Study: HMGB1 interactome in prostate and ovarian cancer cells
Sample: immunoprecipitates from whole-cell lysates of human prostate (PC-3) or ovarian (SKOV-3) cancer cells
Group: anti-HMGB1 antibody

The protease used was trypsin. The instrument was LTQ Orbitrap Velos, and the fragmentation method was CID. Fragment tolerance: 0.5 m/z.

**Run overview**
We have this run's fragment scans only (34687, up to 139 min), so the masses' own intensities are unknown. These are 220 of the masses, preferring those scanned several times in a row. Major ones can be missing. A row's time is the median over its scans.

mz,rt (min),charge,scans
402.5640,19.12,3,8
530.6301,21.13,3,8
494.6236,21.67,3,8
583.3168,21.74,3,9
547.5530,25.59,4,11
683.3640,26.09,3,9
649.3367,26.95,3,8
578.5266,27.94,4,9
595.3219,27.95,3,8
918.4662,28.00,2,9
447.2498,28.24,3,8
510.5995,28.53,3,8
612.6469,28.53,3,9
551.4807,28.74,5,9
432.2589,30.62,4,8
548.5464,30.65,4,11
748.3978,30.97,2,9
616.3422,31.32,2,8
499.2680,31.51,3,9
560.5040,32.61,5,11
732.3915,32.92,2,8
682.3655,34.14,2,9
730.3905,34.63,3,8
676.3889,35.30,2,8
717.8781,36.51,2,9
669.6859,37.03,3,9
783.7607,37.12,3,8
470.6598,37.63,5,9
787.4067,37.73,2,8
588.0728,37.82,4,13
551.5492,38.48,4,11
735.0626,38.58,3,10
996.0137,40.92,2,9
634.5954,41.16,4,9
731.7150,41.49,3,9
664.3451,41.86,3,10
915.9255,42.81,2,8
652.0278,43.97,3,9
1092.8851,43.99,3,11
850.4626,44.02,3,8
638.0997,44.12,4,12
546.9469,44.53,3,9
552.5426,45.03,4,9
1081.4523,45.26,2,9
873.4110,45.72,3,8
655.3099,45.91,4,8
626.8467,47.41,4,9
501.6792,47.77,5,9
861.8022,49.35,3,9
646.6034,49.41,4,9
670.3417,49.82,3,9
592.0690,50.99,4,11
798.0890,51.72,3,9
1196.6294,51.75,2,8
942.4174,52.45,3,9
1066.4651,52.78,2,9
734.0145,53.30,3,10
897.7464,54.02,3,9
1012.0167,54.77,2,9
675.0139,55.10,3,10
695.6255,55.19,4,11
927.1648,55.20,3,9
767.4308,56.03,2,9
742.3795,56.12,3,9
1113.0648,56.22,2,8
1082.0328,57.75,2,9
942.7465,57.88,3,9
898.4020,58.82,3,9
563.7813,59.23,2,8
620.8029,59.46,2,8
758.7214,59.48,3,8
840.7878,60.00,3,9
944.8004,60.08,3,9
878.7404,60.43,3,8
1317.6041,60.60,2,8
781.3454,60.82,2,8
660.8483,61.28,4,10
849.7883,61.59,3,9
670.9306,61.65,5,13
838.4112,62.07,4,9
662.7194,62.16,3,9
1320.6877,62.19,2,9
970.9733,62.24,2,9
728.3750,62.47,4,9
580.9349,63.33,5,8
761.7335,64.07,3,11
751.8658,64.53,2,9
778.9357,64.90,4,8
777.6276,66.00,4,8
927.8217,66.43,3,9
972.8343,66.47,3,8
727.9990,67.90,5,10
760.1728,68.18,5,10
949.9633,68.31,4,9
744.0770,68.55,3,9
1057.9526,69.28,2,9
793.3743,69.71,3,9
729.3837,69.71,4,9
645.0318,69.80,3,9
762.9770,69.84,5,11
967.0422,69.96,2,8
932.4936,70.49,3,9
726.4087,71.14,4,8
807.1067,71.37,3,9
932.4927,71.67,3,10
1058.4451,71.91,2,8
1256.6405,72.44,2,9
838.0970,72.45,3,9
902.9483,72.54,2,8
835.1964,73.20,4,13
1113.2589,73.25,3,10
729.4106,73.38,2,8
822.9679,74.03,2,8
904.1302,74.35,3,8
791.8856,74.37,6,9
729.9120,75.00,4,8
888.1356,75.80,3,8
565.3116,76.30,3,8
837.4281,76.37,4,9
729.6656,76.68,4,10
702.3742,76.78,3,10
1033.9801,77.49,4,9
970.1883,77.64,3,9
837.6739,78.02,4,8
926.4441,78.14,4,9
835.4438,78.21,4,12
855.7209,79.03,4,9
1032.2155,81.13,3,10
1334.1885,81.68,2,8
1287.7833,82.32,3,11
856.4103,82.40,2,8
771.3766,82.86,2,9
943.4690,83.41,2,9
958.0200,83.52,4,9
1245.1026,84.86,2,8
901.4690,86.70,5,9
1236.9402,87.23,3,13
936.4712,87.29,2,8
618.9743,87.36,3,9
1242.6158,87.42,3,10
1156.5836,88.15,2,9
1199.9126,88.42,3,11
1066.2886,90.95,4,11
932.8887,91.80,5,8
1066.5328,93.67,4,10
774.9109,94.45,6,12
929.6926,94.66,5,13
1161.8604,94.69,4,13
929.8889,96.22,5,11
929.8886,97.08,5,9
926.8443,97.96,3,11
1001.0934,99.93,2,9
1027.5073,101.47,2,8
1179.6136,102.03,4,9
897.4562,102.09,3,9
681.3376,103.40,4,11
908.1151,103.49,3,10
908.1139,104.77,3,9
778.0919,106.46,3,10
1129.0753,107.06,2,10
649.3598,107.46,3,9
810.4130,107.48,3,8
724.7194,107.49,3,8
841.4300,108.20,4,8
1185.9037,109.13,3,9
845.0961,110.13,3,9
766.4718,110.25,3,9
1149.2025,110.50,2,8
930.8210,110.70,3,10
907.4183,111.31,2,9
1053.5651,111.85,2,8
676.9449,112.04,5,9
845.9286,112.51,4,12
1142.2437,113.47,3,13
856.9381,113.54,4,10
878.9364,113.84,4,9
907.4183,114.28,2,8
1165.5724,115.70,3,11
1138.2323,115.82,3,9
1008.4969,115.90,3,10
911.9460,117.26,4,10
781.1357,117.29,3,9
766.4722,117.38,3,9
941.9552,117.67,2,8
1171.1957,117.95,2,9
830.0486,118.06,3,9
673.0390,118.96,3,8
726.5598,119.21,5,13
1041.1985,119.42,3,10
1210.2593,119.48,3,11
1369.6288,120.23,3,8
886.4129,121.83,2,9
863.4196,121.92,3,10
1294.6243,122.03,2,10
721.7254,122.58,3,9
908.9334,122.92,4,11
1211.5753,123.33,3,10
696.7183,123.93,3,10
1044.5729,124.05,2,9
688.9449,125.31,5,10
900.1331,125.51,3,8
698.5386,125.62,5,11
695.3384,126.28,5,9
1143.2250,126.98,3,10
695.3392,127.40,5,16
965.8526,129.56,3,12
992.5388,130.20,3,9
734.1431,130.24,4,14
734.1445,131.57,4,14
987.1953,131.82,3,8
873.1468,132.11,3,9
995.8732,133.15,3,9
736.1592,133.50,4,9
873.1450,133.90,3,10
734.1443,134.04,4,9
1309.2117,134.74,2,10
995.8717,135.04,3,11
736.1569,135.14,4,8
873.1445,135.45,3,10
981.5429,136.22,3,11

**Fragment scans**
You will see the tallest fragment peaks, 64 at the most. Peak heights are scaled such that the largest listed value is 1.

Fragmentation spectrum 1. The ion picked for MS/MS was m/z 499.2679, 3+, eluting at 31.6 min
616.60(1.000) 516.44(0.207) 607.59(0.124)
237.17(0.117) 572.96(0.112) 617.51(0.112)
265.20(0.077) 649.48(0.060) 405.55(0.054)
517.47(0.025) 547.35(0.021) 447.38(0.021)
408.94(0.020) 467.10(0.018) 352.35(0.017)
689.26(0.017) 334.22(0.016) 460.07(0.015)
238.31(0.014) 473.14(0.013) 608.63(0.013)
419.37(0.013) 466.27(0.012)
Peak labels: 547.35 y5; 408.94 y7 2+; 516.44 y10 2+; 572.96 y11 2+; 616.60 y12 2+; 265.20 b2; 607.59 y12-H2O 2+; 447.38 b4-H2O; 237.17 a2
Putative peptide: TYSLGSALRPSTSR
ID confidence: highly likely
Source protein: Vimentin (VIM, P08670)

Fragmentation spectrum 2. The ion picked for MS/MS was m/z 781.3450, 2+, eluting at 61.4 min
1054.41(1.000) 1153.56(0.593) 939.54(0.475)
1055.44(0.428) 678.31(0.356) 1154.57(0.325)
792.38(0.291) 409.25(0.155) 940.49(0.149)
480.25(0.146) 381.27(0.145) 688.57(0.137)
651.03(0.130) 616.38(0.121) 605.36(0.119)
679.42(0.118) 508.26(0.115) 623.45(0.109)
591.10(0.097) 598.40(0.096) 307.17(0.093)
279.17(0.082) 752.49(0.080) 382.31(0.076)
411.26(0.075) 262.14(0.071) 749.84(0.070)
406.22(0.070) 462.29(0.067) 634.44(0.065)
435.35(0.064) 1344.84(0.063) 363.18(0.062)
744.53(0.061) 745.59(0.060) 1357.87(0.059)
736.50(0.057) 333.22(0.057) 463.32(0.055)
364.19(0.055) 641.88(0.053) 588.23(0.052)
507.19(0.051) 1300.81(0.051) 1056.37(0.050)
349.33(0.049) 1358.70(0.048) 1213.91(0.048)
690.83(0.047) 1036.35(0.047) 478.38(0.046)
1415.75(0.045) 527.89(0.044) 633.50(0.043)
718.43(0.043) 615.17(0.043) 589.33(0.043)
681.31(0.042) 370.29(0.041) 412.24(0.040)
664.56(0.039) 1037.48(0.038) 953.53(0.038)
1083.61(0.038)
Peak labels: 333.22 y3; 462.29 y4; 591.10 y5; 678.31 y6; 792.38 y7; 939.54 y8; 1054.41 y9; 527.89 y9 2+; 1153.56 y10; 651.03 y11 2+; 262.14 b3; 409.25 b4; 508.26 b5; 623.45 b6; 1415.75 b13; 605.36 b6-H2O; 953.53 b9-H2O; 1083.61 b10-NH3; 381.27 a4; 480.25 a5; 679.42 y6 isotope; 940.49 y8 isotope; 1055.44 y9 isotope; 1154.57 y10 isotope
Putative peptide: GFGFVDFNSEEDAK
ID confidence: almost certain
Source protein: Nucleolin (NCL, P19338)

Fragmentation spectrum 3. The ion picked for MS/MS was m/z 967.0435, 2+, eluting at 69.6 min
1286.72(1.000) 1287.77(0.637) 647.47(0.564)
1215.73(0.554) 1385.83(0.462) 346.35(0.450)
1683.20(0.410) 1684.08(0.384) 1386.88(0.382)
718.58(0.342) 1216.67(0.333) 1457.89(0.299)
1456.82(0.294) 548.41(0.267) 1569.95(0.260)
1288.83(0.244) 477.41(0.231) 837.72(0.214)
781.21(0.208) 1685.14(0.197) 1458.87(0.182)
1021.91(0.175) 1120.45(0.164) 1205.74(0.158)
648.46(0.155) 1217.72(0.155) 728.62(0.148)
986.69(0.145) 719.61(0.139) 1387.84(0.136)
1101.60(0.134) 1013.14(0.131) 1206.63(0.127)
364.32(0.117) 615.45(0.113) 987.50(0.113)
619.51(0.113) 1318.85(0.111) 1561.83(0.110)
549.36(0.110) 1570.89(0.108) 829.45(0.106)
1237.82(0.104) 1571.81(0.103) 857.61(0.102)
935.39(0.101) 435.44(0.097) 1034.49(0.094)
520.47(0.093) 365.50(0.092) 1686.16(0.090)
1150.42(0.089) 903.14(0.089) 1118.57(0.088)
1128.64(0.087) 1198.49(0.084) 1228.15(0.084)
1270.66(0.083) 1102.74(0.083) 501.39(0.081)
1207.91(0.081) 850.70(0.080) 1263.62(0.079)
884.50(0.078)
Peak labels: 501.39 y4; 615.45 y5; 728.62 y6; 857.61 y7; 986.69 y8; 1101.60 y9; 1215.73 y10; 1286.72 y11; 1385.83 y12; 1456.82 y13; 1569.95 y14; 1683.20 y15; 364.32 b3; 477.41 b4; 548.41 b5; 647.47 b6; 718.58 b7; 1205.74 b11; 1318.85 b12; 781.21 b14 2+; 837.72 b15 2+; 346.35 b3-H2O; 520.47 a5; 619.51 a6; 549.36 b5 isotope; 648.46 b6 isotope; 719.61 b7 isotope; 987.50 y8 isotope; 1102.74 y9 isotope; 1206.63 b11 isotope; 1216.67 y10 isotope; 1287.77 y11 isotope; 1386.88 y12 isotope; 1457.89 y13 isotope; 1570.89 y14 isotope; 1684.08 y15 isotope
Putative peptide: HILLAVANDEELNQLLK
ID confidence: almost certain
Source protein: Core histone macro-H2A.1 (MACROH2A1, O75367) (or a close relative)

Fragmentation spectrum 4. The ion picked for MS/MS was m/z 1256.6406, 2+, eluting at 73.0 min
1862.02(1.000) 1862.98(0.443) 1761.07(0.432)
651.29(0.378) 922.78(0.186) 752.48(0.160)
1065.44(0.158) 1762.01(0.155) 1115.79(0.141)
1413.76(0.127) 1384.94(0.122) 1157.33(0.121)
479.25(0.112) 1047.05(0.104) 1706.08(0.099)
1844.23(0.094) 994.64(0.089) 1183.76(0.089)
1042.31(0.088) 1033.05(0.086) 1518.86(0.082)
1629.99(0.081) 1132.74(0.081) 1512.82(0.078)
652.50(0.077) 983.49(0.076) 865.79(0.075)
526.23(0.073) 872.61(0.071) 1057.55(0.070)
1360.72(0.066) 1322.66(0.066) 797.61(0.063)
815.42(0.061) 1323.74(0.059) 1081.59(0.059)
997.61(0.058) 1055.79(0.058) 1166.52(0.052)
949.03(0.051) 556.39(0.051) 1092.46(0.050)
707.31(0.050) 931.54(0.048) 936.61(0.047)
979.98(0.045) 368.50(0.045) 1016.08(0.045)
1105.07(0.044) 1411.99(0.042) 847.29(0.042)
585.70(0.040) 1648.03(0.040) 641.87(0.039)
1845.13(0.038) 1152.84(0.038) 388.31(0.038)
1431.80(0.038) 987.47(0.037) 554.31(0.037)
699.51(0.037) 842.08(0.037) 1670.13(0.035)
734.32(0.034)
Peak labels: 554.31 y5; 651.29 y6; 752.48 y7; 865.79 y8; 994.64 y9; 1081.59 y10; 1152.84 y11; 1706.08 y16; 1132.74 b10; 1360.72 b12; 1431.80 b13; 1518.86 b14; 1648.03 b15; 1761.07 b16; 1862.02 b17; 1065.44 b20 2+; 734.32 y7-H2O; 1413.76 b13-H2O; 1629.99 b15-H2O; 922.78 b17-H2O 2+; 1157.33 b22-H2O 2+; 1115.79 b10-NH3 or b21 2+; 1762.01 b16 isotope; 1862.98 b17 isotope
Putative peptide: TFTVTEKPEVIDASELTPAVTTY
ID confidence: almost certain
Source protein: Immunoglobulin G-binding protein G (spg, P06654, Streptococcus sp.), a common contaminant

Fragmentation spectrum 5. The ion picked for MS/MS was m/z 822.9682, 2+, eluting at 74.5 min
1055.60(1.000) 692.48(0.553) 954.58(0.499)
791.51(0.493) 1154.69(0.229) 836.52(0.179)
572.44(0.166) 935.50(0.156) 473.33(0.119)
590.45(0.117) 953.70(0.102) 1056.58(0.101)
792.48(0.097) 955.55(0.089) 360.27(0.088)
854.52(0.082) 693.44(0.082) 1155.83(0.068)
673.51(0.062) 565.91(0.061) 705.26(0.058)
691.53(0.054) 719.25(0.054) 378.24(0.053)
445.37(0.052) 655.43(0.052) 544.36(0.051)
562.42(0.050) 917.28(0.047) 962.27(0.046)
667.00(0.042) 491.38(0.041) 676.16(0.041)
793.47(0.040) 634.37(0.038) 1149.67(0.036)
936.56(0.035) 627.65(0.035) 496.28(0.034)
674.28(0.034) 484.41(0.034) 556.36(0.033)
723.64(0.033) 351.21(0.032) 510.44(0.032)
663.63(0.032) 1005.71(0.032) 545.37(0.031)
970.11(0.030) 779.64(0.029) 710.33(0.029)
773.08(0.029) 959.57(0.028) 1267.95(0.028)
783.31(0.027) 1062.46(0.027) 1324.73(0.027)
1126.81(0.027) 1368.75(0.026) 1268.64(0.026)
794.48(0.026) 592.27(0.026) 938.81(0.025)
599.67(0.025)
Peak labels: 496.28 y4; 692.48 y6; 791.51 y7; 954.58 y8; 1055.60 y9; 1154.69 y10; 634.37 y11 2+; 1368.75 y12; 491.38 b4; 590.45 b5; 691.53 b6; 854.52 b7; 953.70 b8; 1149.67 b10; 360.27 b3-H2O; 473.33 b4-H2O; 572.44 b5-H2O; 673.51 b6-H2O; 836.52 b7-H2O; 935.50 b8-H2O; 562.42 a5; 693.44 y6 isotope; 792.48 y7 isotope; 955.55 y8 isotope; 1056.58 y9 isotope; 1155.83 y10 isotope
Putative peptide: LYTLVTYVPVTTFK
ID confidence: almost certain
Source protein: Large ribosomal subunit protein eL31 (RPL31, P62899)

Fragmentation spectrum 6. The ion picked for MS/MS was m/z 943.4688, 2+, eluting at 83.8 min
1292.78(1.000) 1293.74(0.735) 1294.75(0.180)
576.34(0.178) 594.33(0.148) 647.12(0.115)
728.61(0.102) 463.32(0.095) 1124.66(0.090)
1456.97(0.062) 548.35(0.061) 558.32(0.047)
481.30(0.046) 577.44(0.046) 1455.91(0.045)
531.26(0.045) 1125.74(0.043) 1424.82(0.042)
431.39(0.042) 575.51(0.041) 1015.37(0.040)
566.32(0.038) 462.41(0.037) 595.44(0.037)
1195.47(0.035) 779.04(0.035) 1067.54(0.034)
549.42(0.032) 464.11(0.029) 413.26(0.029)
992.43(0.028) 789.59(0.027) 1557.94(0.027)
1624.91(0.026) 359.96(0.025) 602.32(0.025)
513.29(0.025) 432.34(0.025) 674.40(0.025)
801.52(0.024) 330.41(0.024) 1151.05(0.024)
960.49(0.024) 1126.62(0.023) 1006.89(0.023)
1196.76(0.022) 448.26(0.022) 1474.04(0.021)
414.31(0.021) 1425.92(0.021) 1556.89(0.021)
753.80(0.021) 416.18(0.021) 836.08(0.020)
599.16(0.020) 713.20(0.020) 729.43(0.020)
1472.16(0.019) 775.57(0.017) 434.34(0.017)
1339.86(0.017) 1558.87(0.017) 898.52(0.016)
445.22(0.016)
Peak labels: 462.41 y4; 575.51 y5; 789.59 y7; 1124.66 y10; 1292.78 y12; 647.12 y12 2+; 1455.91 y13; 728.61 y13 2+; 1556.89 y14; 779.04 y14 2+; 330.41 b3; 431.39 b4; 594.33 b5; 1424.82 b13; 1624.91 b15; 413.26 b4-H2O; 576.34 b5-H2O; 801.52 b8-H2O; 566.32 a5; 577.44 b5-H2O isotope; 595.44 b5 isotope; 1125.74 y10 isotope; 1293.74 y12 isotope; 1425.92 b13 isotope
Putative peptide: TDITYPAGFMDVISIDK
ID confidence: almost certain
Source protein: Small ribosomal subunit protein eS4, X isoform (RPS4X, P62701)

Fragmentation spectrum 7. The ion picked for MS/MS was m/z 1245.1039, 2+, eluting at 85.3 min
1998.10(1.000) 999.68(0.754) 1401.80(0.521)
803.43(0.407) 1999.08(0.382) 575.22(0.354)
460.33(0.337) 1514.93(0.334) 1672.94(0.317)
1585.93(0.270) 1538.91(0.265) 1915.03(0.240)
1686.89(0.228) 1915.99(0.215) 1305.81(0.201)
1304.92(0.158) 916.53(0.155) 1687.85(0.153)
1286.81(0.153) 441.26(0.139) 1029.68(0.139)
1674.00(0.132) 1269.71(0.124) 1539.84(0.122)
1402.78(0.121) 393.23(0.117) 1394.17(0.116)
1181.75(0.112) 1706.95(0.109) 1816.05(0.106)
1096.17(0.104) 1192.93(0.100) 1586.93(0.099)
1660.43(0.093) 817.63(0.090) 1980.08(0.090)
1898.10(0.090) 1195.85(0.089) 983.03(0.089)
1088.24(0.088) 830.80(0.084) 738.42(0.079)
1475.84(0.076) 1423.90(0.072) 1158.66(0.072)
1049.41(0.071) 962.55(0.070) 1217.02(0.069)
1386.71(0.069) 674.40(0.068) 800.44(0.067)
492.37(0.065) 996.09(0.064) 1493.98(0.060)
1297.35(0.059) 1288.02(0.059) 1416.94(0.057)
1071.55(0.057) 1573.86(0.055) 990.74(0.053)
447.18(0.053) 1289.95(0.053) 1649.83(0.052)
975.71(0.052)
Peak labels: 460.33 y4; 575.22 y5; 674.40 y6; 803.43 y7; 916.53 y8; 1029.68 y9; 1158.66 y10; 1286.81 y11; 1401.80 y12; 1514.93 y13; 1585.93 y14; 1672.94 y15; 1998.10 y18; 999.68 y18 2+; 1049.41 y19 2+; 393.23 b3; 492.37 b4; 817.63 b7; 975.71 b9; 1573.86 b14; 1686.89 b15; 1816.05 b16; 1915.03 b17; 1269.71 y11-NH3; 1980.08 y18-H2O; 990.74 y18-H2O 2+; 800.44 b7-NH3; 1071.55 b10-NH3; 1898.10 b17-NH3; 1402.78 y12 isotope; 1586.93 y14 isotope; 1674.00 y15 isotope; 1687.85 b15 isotope; 1915.99 b17 isotope; 1999.08 y18 isotope
Putative peptide: DNYVPEVSALDQEIIEVDPDTK
ID confidence: almost certain
Source protein: Small ribosomal subunit protein eS17 (RPS17, P08708)

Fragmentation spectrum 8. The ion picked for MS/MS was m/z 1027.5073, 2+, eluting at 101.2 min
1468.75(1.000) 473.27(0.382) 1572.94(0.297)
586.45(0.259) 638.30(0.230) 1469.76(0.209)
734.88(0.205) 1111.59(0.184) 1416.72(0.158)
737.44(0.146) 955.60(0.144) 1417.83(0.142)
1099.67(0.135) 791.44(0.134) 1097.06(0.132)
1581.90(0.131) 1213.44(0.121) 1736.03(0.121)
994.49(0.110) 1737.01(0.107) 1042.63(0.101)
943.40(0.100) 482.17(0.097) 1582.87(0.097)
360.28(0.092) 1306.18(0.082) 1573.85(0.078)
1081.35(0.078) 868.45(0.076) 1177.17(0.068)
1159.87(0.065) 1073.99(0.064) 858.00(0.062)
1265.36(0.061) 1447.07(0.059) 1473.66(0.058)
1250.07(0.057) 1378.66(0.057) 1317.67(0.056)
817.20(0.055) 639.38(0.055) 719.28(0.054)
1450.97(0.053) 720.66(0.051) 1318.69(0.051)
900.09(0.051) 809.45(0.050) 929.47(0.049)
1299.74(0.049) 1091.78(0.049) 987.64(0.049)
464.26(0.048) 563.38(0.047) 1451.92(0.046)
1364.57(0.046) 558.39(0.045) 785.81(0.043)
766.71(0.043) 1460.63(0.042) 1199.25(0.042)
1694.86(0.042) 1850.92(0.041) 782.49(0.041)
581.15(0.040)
Peak labels: 482.17 y4; 638.30 y6; 737.44 y7; 868.45 y8; 955.60 y9; 1111.59 y11; 1468.75 y14; 734.88 y14 2+; 1581.90 y15; 791.44 y15 2+; 1694.86 y16; 360.28 b3; 473.27 b4; 586.45 b5; 943.40 b8; 1042.63 b9; 1099.67 b10; 1317.67 b12; 1416.72 b13; 1473.66 b14; 1572.94 b15; 1736.03 b16; 1850.92 b17; 464.26 y4-H2O; 563.38 y5-H2O; 994.49 y10-H2O; 782.49 y15-H2O 2+; 1299.74 b12-H2O; 558.39 a5; 639.38 y6 isotope; 1318.69 b12 isotope; 1417.83 b13 isotope; 1469.76 y14 isotope; 1573.85 b15 isotope; 1582.87 y15 isotope; 1737.01 b16 isotope
Putative peptide: DMIILPEMVGSMVGVYN(deam)GK
ID confidence: highly likely
Source protein: Small ribosomal subunit protein uS19 (RPS15, P62841)

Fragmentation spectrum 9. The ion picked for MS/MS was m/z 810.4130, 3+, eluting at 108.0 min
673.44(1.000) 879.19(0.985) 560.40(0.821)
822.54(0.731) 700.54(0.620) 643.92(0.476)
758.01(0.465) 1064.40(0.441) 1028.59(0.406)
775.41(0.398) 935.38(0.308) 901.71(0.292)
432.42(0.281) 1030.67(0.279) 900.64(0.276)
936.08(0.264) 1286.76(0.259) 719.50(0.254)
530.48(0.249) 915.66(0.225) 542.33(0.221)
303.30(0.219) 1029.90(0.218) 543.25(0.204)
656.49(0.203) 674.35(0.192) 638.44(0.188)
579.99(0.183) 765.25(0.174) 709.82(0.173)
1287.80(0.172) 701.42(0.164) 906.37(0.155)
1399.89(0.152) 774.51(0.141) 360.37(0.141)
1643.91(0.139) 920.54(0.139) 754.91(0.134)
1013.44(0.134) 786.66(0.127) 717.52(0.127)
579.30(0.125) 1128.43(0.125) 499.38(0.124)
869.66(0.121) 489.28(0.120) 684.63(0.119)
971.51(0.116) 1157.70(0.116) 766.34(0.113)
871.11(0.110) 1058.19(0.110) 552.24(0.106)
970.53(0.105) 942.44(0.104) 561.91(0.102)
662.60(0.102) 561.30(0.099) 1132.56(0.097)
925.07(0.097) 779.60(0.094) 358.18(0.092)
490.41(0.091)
Peak labels: 303.30 y2; 432.42 y3; 560.40 y4; 673.44 y5; 786.66 y6; 915.66 y7; 1030.67 y8; 360.37 b3; 530.48 b5; 900.64 b8; 1028.59 b9; 1157.70 b10; 579.30 b10 2+; 1286.76 b11; 643.92 b11 2+; 1399.89 b12; 700.54 b12 2+; 758.01 b13 2+; 1643.91 b14; 879.19 b15 2+; 935.38 b16 2+; 1064.40 b18 2+; 1128.43 b19 2+; 656.49 y5-NH3; 561.30 y4 isotope; 674.35 y5 isotope; 1287.80 b11 isotope
Putative peptide: VPYVAQEIQEEIDELLQEQR
ID confidence: almost certain
Source protein: Amyloid beta precursor like protein 2 (APLP2, Q06481)

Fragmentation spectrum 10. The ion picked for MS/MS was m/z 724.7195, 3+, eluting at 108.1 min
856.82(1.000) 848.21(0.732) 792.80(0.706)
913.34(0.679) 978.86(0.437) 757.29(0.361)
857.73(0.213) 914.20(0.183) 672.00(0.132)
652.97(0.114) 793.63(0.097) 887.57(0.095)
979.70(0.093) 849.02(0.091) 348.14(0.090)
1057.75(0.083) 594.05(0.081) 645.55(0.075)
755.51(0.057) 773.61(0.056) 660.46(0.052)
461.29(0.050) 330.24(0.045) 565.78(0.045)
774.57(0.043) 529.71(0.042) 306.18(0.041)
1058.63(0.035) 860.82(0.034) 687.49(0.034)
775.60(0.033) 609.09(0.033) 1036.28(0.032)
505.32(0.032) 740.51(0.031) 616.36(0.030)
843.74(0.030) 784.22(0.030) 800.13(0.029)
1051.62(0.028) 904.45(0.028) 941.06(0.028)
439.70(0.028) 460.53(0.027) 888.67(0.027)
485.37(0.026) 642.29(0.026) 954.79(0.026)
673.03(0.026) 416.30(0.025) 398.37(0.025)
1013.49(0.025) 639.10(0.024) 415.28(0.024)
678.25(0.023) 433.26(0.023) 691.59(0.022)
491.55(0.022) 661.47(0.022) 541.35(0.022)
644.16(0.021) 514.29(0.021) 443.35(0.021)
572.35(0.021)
Peak labels: 645.55 y5; 1057.75 y9; 594.05 y10 2+; 672.00 y12 2+; 757.29 y14 2+; 792.80 y15 2+; 856.82 y16 2+; 913.34 y17 2+; 978.86 y18 2+; 652.97 y18 3+; 1036.28 y19 2+; 348.14 b3; 461.29 b4; 660.46 b6; 773.61 b7; 330.24 b3-H2O; 443.35 b4-H2O; 572.35 b5-NH3; 887.57 b9 or y7; 661.47 b6 isotope; 1058.63 y9 isotope
Putative peptide: TDMIQALGGVEGILEHTLFK
ID confidence: almost certain
Source protein: Pre-mRNA-processing-splicing factor 8 (PRPF8, Q6P2Q9)

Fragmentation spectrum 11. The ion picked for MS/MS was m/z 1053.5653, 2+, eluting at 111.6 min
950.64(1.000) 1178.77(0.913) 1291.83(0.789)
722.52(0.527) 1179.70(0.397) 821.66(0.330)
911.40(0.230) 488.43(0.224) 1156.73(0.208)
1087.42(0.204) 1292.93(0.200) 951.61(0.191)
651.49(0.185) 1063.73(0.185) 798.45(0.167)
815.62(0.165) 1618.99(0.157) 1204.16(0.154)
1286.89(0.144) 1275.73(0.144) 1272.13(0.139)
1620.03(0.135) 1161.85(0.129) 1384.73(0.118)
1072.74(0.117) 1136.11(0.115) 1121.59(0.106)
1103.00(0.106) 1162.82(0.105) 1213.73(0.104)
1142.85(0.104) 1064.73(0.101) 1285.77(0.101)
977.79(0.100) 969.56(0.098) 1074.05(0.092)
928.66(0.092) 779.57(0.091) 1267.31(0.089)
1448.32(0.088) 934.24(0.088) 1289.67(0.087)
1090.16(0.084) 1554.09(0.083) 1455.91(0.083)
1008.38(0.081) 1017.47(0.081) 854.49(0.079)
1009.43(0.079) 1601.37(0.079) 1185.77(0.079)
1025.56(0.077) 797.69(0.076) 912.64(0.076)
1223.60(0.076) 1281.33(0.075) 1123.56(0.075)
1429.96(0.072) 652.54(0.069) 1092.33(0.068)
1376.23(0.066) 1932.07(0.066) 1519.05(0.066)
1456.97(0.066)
Peak labels: 488.43 y4; 651.49 y5; 722.52 y6; 821.66 y7; 950.64 y8; 1063.73 y9; 1178.77 y10; 1291.83 y11; 1519.05 y13; 815.62 b7; 928.66 b8; 1156.73 b10; 1285.77 b11; 1384.73 b12; 1455.91 b13; 1618.99 b14; 1932.07 b17; 797.69 b7-H2O; 798.45 b7-NH3; 1025.56 b9-H2O; 652.54 y5 isotope; 951.61 y8 isotope; 1064.73 y9 isotope; 1179.70 y10 isotope; 1292.93 y11 isotope; 1456.97 b13 isotope; 1620.03 b14 isotope
Putative peptide: VEMLDNLLDIEVAYSLLR
ID confidence: almost certain
Source protein: Poly [ADP-ribose] polymerase 1 (PARP1, P09874)

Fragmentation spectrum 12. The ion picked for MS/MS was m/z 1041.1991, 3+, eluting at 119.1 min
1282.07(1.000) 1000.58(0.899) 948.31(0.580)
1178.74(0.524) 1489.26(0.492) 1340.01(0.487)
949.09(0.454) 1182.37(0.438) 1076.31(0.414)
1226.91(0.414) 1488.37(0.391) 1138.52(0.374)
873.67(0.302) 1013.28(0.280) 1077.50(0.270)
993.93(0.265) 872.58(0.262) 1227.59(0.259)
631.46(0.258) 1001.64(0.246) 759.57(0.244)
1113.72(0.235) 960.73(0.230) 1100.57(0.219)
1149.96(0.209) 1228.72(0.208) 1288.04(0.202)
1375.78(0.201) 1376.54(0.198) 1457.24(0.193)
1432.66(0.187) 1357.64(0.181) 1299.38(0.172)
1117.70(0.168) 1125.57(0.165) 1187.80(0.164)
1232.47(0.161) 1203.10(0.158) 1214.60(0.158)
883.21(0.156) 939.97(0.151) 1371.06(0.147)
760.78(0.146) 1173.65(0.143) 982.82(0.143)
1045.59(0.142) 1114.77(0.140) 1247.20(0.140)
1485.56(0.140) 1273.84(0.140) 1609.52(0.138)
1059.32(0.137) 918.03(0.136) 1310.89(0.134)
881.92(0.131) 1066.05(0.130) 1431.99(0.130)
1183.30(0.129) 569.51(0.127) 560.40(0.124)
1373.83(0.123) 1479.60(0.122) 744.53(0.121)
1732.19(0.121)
Peak labels: 631.46 y5; 759.57 y6; 1000.58 y8; 1113.72 y9; 1226.91 y10; 1373.83 y11; 883.21 y14 2+; 1282.07 y21 2+; 560.40 b5; 744.53 b7; 1100.57 b10; 1357.64 b12; 1182.37 b20 2+; 1310.89 b22 2+; 1431.99 b24 2+; 1488.37 b25 2+; 1479.60 b25-H2O 2+; 872.58 y7 or b8; 1125.57 y18 2+ or b19 2+; 1114.77 y9 isotope
Putative peptide: TLMVDPSQEVQENYNFLLQLQEELLK
ID confidence: almost certain
Source protein: FACT complex subunit SPT16 (SUPT16H, Q9Y5B9)

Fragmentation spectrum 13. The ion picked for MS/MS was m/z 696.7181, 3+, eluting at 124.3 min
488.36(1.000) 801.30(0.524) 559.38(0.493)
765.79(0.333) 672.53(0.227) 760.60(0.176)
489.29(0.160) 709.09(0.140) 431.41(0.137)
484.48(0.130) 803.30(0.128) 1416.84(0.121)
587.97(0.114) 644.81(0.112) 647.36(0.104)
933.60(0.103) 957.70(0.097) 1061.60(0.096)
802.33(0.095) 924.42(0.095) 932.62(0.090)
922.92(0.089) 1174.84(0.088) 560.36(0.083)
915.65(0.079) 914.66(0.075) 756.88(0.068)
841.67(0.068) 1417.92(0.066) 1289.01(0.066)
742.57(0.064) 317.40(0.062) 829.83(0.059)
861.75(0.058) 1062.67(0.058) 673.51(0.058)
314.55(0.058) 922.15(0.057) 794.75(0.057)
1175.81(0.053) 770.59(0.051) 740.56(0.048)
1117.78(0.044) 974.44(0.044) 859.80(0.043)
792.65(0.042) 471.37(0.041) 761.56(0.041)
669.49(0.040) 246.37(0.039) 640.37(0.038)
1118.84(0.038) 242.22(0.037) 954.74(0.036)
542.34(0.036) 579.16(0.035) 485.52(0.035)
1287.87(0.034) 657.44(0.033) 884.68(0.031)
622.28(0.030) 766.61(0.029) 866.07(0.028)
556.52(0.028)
Peak labels: 246.37 y2; 317.40 y3; 431.41 y4; 488.36 y5; 559.38 y6; 672.53 y7; 803.30 y15 2+; 924.42 y17 2+; 242.22 b3; 484.48 b5; 647.36 b6; 760.60 b7; 861.75 b8; 932.62 b9; 1061.60 b10; 1174.84 b11; 587.97 b11 2+; 1287.87 b12; 644.81 b12 2+; 1416.84 b13; 709.09 b13 2+; 765.79 b14 2+; 829.83 b16 2+; 922.15 b18 2+; 957.70 b19 2+; 471.37 y5-NH3; 542.34 y6-NH3; 742.57 b7-H2O; 801.30 b15 2+ or y8; 485.52 b5 isotope; 489.29 y5 isotope; 560.36 y6 isotope; 673.51 y7 isotope; 761.56 b7 isotope; 1062.67 b10 isotope; 1175.81 b11 isotope; 1417.92 b13 isotope
Putative peptide: AAVLEYLTAEILELAGNAAR
ID confidence: almost certain
Source protein: Histone H2A type 1-C (H2AC6, Q93077) (or a close relative)

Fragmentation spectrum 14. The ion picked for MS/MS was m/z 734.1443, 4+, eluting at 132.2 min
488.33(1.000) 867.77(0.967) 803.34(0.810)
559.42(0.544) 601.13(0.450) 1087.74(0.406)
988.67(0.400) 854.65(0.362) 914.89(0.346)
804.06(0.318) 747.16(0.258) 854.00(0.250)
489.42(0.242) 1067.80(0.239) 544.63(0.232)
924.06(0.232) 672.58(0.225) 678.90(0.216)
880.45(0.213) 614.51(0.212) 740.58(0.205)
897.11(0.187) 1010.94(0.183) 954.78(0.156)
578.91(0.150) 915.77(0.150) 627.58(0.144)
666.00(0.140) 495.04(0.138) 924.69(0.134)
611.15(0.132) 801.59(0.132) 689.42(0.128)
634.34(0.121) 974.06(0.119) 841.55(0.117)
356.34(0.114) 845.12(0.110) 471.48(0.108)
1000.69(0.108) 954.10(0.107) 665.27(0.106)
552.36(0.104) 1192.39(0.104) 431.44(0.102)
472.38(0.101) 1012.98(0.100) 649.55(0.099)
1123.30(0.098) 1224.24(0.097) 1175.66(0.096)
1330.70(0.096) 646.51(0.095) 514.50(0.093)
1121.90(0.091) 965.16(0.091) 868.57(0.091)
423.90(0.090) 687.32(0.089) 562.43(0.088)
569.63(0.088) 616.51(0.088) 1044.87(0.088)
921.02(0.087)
Relative to scan 13, the neutral mass is about 845.42 Da heavier. Shared peaks include that scan's y4, y5, y6, y7, y15 2+ and y17 2+. Shifted by that mass, divided by the ion's charge: that scan's b3 to 1087.74 (b12 here), b11 2+ to 1010.94 (b20 2+ here).
Peak labels: 431.44 y4; 488.33 y5; 559.42 y6; 672.58 y7; 801.59 y8; 514.50 y10 2+; 614.51 y12 2+; 803.34 y15 2+; 867.77 y16 2+; 924.06 y17 2+; 1044.87 y20 2+; 356.34 b5; 988.67 b11; 1087.74 b12; 601.13 b13 2+; 747.16 b15 2+; 954.10 b19 2+; 1010.94 b20 2+; 845.12 b17-H2O 2+; 489.42 y5 isotope
Putative peptide: VGAGAPVYMAAVLEYLTAEILELAGNAAR
ID confidence: almost certain
Source protein: Histone H2A type 2-A (H2AC18, Q6FI13) (or a close relative)

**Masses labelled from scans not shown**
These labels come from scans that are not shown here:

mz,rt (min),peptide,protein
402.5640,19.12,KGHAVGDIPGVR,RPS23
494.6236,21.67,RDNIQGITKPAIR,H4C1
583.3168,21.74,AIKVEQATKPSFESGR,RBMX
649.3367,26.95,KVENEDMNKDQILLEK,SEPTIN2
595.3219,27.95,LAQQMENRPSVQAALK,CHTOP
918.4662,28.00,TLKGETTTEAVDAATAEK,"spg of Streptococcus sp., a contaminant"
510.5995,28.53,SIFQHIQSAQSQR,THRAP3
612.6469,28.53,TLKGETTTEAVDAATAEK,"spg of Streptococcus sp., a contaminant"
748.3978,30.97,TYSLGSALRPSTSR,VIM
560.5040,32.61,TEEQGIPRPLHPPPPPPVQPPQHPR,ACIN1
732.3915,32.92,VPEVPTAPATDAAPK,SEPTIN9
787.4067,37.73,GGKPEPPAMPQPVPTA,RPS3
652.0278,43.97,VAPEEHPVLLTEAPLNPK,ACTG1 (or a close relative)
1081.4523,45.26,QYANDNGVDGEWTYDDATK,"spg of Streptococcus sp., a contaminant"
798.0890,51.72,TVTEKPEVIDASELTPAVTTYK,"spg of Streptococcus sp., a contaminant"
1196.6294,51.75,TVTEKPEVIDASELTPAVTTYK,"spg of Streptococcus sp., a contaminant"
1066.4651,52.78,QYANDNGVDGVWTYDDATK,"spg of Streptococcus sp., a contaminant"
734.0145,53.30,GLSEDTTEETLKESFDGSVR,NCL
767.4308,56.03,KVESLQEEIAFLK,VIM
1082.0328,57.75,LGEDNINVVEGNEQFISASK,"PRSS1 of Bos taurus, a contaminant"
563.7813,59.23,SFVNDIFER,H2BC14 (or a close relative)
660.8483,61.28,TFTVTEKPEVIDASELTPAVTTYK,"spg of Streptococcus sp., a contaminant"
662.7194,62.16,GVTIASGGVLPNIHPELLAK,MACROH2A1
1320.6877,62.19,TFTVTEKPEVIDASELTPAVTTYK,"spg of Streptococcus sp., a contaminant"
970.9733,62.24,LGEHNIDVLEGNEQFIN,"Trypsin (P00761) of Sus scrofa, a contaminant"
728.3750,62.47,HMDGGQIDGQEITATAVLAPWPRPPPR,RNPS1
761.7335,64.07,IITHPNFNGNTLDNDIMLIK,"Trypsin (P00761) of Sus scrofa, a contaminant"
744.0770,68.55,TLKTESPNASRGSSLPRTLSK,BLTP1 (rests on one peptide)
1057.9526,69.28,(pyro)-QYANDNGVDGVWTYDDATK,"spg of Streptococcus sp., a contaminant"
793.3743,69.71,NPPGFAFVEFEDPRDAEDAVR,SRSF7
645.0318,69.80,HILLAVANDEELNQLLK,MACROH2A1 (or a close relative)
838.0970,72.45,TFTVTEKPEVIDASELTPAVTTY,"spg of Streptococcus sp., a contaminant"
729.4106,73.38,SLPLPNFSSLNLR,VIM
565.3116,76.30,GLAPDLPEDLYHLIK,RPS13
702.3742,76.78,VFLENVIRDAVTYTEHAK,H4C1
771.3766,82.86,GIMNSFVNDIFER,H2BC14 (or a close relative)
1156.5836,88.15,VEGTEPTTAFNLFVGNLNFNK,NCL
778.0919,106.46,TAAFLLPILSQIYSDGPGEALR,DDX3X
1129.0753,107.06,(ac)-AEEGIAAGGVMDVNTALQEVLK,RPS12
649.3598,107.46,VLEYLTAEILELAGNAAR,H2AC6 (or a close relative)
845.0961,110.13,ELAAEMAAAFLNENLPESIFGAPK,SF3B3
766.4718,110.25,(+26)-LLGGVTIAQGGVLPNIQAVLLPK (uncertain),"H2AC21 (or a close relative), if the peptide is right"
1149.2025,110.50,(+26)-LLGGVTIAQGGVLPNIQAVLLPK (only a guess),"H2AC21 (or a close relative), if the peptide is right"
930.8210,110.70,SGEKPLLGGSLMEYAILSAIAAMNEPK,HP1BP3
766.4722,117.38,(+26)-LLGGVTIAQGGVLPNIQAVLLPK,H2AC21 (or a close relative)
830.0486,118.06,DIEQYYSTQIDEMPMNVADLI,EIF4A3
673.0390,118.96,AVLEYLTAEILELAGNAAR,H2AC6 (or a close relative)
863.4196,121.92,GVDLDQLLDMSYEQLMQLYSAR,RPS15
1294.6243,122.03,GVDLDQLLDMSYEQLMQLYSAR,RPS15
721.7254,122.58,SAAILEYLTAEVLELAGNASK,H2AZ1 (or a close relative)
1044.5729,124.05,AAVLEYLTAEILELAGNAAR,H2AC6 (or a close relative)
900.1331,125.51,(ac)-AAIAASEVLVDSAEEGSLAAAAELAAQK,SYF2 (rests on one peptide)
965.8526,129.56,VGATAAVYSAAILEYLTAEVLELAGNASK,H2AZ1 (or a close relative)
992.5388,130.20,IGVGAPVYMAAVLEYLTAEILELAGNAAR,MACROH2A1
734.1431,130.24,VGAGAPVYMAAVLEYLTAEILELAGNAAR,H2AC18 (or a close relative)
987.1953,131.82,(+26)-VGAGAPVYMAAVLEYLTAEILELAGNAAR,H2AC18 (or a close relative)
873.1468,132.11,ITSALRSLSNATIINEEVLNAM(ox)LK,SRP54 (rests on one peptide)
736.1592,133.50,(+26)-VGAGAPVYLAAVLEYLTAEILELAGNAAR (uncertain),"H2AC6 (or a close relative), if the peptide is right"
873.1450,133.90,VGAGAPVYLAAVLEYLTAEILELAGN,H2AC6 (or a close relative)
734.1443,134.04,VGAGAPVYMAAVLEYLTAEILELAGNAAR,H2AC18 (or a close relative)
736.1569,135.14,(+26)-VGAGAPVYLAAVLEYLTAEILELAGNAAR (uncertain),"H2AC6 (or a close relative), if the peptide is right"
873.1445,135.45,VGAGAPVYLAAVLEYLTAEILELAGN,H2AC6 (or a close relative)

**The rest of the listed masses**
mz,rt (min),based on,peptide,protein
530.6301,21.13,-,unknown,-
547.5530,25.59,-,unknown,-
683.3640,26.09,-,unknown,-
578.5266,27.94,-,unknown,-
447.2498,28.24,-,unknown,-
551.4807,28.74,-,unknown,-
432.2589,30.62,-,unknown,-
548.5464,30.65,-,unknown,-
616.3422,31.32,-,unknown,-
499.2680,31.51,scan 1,TYSLGSALRPSTSR,VIM
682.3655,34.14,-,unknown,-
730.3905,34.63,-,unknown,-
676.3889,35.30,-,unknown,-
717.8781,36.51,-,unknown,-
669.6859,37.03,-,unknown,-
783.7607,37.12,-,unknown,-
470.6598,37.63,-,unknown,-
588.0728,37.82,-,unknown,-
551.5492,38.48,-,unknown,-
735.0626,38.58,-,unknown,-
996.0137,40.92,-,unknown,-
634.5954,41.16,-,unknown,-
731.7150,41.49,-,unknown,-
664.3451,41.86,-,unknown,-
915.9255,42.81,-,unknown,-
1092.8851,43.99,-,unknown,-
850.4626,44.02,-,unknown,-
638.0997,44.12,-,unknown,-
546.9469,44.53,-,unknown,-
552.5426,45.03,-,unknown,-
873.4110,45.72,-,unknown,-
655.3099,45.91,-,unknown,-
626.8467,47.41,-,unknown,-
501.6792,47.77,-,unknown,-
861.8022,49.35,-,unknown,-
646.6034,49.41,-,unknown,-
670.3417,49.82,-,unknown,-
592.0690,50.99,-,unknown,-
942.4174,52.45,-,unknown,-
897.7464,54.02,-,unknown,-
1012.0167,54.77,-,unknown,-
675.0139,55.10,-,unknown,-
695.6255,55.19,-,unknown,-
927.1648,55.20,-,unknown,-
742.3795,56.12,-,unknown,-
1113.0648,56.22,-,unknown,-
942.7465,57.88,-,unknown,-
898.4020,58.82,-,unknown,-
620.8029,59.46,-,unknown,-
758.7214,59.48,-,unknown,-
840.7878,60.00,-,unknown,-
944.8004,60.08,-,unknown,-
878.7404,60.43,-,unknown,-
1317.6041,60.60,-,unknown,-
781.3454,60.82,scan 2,GFGFVDFNSEEDAK,NCL
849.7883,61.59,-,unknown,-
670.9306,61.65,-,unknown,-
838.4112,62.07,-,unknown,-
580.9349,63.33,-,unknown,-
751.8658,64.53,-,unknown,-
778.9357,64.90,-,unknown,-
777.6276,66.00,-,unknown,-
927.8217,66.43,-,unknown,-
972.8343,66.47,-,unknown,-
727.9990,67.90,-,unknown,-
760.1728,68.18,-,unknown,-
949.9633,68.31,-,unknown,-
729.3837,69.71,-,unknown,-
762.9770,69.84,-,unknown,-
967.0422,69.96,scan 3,HILLAVANDEELNQLLK,MACROH2A1 (or a close relative)
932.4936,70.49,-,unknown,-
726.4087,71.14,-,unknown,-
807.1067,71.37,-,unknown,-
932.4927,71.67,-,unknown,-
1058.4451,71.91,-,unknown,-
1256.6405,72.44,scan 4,TFTVTEKPEVIDASELTPAVTTY,"spg of Streptococcus sp., a contaminant"
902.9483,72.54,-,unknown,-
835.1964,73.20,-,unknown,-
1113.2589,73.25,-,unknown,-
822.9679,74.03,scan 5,LYTLVTYVPVTTFK,RPL31
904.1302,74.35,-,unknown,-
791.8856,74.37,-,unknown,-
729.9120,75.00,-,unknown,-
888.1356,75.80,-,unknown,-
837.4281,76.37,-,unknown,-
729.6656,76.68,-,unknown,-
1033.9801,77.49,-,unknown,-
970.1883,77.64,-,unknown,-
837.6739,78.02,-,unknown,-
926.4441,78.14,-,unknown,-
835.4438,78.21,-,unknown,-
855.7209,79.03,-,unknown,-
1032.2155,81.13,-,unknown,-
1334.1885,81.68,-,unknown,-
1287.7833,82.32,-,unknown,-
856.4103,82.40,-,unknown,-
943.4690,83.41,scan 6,TDITYPAGFMDVISIDK,RPS4X
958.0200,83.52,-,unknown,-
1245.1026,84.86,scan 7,DNYVPEVSALDQEIIEVDPDTK,RPS17
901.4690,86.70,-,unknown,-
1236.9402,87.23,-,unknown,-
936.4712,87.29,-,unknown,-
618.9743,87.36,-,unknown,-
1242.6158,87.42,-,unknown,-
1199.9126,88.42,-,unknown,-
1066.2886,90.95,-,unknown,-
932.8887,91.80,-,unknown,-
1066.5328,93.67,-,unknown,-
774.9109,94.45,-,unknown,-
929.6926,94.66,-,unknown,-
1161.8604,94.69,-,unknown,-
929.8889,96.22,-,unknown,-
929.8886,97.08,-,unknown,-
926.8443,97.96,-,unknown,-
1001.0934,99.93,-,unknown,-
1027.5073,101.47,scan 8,DMIILPEMVGSMVGVYN(deam)GK,RPS15
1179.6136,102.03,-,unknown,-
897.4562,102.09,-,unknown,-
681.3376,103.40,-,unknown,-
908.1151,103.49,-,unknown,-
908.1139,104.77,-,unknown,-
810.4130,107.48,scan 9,VPYVAQEIQEEIDELLQEQR,APLP2
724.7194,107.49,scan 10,TDMIQALGGVEGILEHTLFK,PRPF8
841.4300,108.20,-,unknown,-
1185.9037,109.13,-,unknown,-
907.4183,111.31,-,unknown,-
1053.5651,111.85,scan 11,VEMLDNLLDIEVAYSLLR,PARP1
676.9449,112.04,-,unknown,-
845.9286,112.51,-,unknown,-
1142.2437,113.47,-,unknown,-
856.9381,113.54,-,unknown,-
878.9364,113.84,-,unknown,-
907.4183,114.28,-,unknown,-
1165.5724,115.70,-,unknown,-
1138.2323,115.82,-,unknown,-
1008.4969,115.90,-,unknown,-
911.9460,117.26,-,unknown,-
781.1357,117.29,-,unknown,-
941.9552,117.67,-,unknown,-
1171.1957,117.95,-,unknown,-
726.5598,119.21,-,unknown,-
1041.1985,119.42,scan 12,TLMVDPSQEVQENYNFLLQLQEELLK,SUPT16H
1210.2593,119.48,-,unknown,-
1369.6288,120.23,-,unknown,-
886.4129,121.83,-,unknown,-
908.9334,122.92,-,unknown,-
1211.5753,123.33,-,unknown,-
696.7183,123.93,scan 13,AAVLEYLTAEILELAGNAAR,H2AC6 (or a close relative)
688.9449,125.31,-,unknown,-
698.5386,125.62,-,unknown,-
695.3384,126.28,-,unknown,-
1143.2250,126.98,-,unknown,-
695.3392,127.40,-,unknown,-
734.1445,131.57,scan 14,VGAGAPVYMAAVLEYLTAEILELAGNAAR,H2AC18 (or a close relative)
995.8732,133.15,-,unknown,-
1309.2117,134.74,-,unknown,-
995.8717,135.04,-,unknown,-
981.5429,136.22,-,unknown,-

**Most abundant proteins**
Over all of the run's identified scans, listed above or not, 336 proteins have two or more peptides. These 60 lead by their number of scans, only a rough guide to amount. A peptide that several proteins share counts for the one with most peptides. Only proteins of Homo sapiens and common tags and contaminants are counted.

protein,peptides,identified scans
"Histone H2A type 1-C (H2AC6, Q93077) (or a close relative)",51,833
"Histone H4 (H4C1, P62805)",25,731
"Vimentin (VIM, P08670)",59,719
"Histone H2B type 1-M (H2BC14, Q99879) (or a close relative)",16,380
"Immunoglobulin G-binding protein G (spg, P06654, Streptococcus sp.), a common contaminant",36,319
"Histone H3.1 (H3C1, P68431)",10,290
"Nucleolin (NCL, P19338)",27,190
"Neuroblast differentiation-associated protein AHNAK (AHNAK, Q09666)",80,176
"Plectin (PLEC, Q15149)",71,174
"Pre-mRNA-processing-splicing factor 8 (PRPF8, Q6P2Q9)",42,139
"Septin-9 (SEPTIN9, Q9UHD8)",27,138
"Histone H2A type 2-A (H2AC18, Q6FI13) (or a close relative)",11,134
"Trypsin (P00761, Sus scrofa), a common contaminant",16,126
"Thyroid hormone receptor-associated protein 3 (THRAP3, Q9Y2W1)",24,124
"Septin-2 (SEPTIN2, Q15019)",21,118
"Histone H2A type 2-B (H2AC21, Q8IUE6)",4,118
"Core histone macro-H2A.1 (MACROH2A1, O75367)",19,113
"U5 small nuclear ribonucleoprotein 200 kDa helicase (SNRNP200, O75643)",42,112
"Serine/arginine repetitive matrix protein 2 (SRRM2, Q9UQ35)",34,109
"Poly [ADP-ribose] polymerase 1 (PARP1, P09874)",29,107
"Histone H2A.Z (H2AZ1, P0C0S5) (or a close relative)",16,106
"Bcl-2-associated transcription factor 1 (BCLAF1, Q9NYF8)",22,99
"Small ribosomal subunit protein uS3 (RPS3, P23396)",16,96
"Myosin-9 (MYH9, P35579)",32,94
"Actin, cytoplasmic 2 (ACTG1, P63261) (or a close relative)",21,89
"Septin-7 (SEPTIN7, Q16181)",18,85
"Small ribosomal subunit protein uS19 (RPS15, P62841)",10,84
"ATP-dependent RNA helicase DDX3X (DDX3X, O00571)",18,81
"Apoptotic chromatin condensation inducer in the nucleus (ACIN1, Q9UKV3)",22,76
"Nucleophosmin (NPM1, P06748)",8,76
"GRAM domain-containing protein 2B (GRAMD2B, Q96HH9)",13,75
"RNA-binding motif protein, X chromosome (RBMX, P38159)",10,75
"Serine protease 1 (PRSS1, P00760, Bos taurus), a common contaminant",13,73
"Small ribosomal subunit protein uS9 (RPS16, P62249)",13,70
"Eukaryotic initiation factor 4A-III (EIF4A3, P38919)",17,69
"Transformer-2 protein homolog beta (TRA2B, P62995)",8,65
"Small ribosomal subunit protein uS15 (RPS13, P62277)",10,63
"Septin-11 (SEPTIN11, Q9NVA2)",12,58
"High mobility group protein B1 (HMGB1, P09429)",10,56
"Nuclear mitotic apparatus protein 1 (NUMA1, Q14980)",22,53
"Src substrate cortactin (CTTN, Q14247)",14,53
"Cell division cycle 5-like protein (CDC5L, Q99459)",15,51
"Small ribosomal subunit protein eS8 (RPS8, P62241)",10,51
"Large ribosomal subunit protein uL4 (RPL4, P36578)",13,49
"Matrin-3 (MATR3, P43243)",12,48
"Small ribosomal subunit protein eS12 (RPS12, P25398)",6,48
"116 kDa U5 small nuclear ribonucleoprotein component (EFTUD2, Q15029)",18,47
"Large ribosomal subunit protein P2 (RPLP2, P05387)",8,47
"Large ribosomal subunit protein eL6 (RPL6, Q02878)",9,46
"Small ribosomal subunit protein eS4, X isoform (RPS4X, P62701)",10,45
"Pre-mRNA-processing factor 19 (PRPF19, Q9UMS4)",16,44
"Small ribosomal subunit protein eS10 (RPS10, P46783)",9,44
"Small ribosomal subunit protein uS5 (RPS2, P15880)",9,41
"Small ribosomal subunit protein uS10 (RPS20, P60866)",5,41
"FACT complex subunit SPT16 (SUPT16H, Q9Y5B9)",15,40
"Keratin, type II cytoskeletal 1 (KRT1, P04264), a common contaminant",13,40
"Scaffold attachment factor B2 (SAFB2, Q14151)",9,40
"Histone H2B type 1-O (H2BC17, P23527) (or a close relative)",3,40
"Large ribosomal subunit protein uL3 (RPL3, P39023)",9,39
"Enhancer of rudimentary homolog (ERH, P84090)",5,39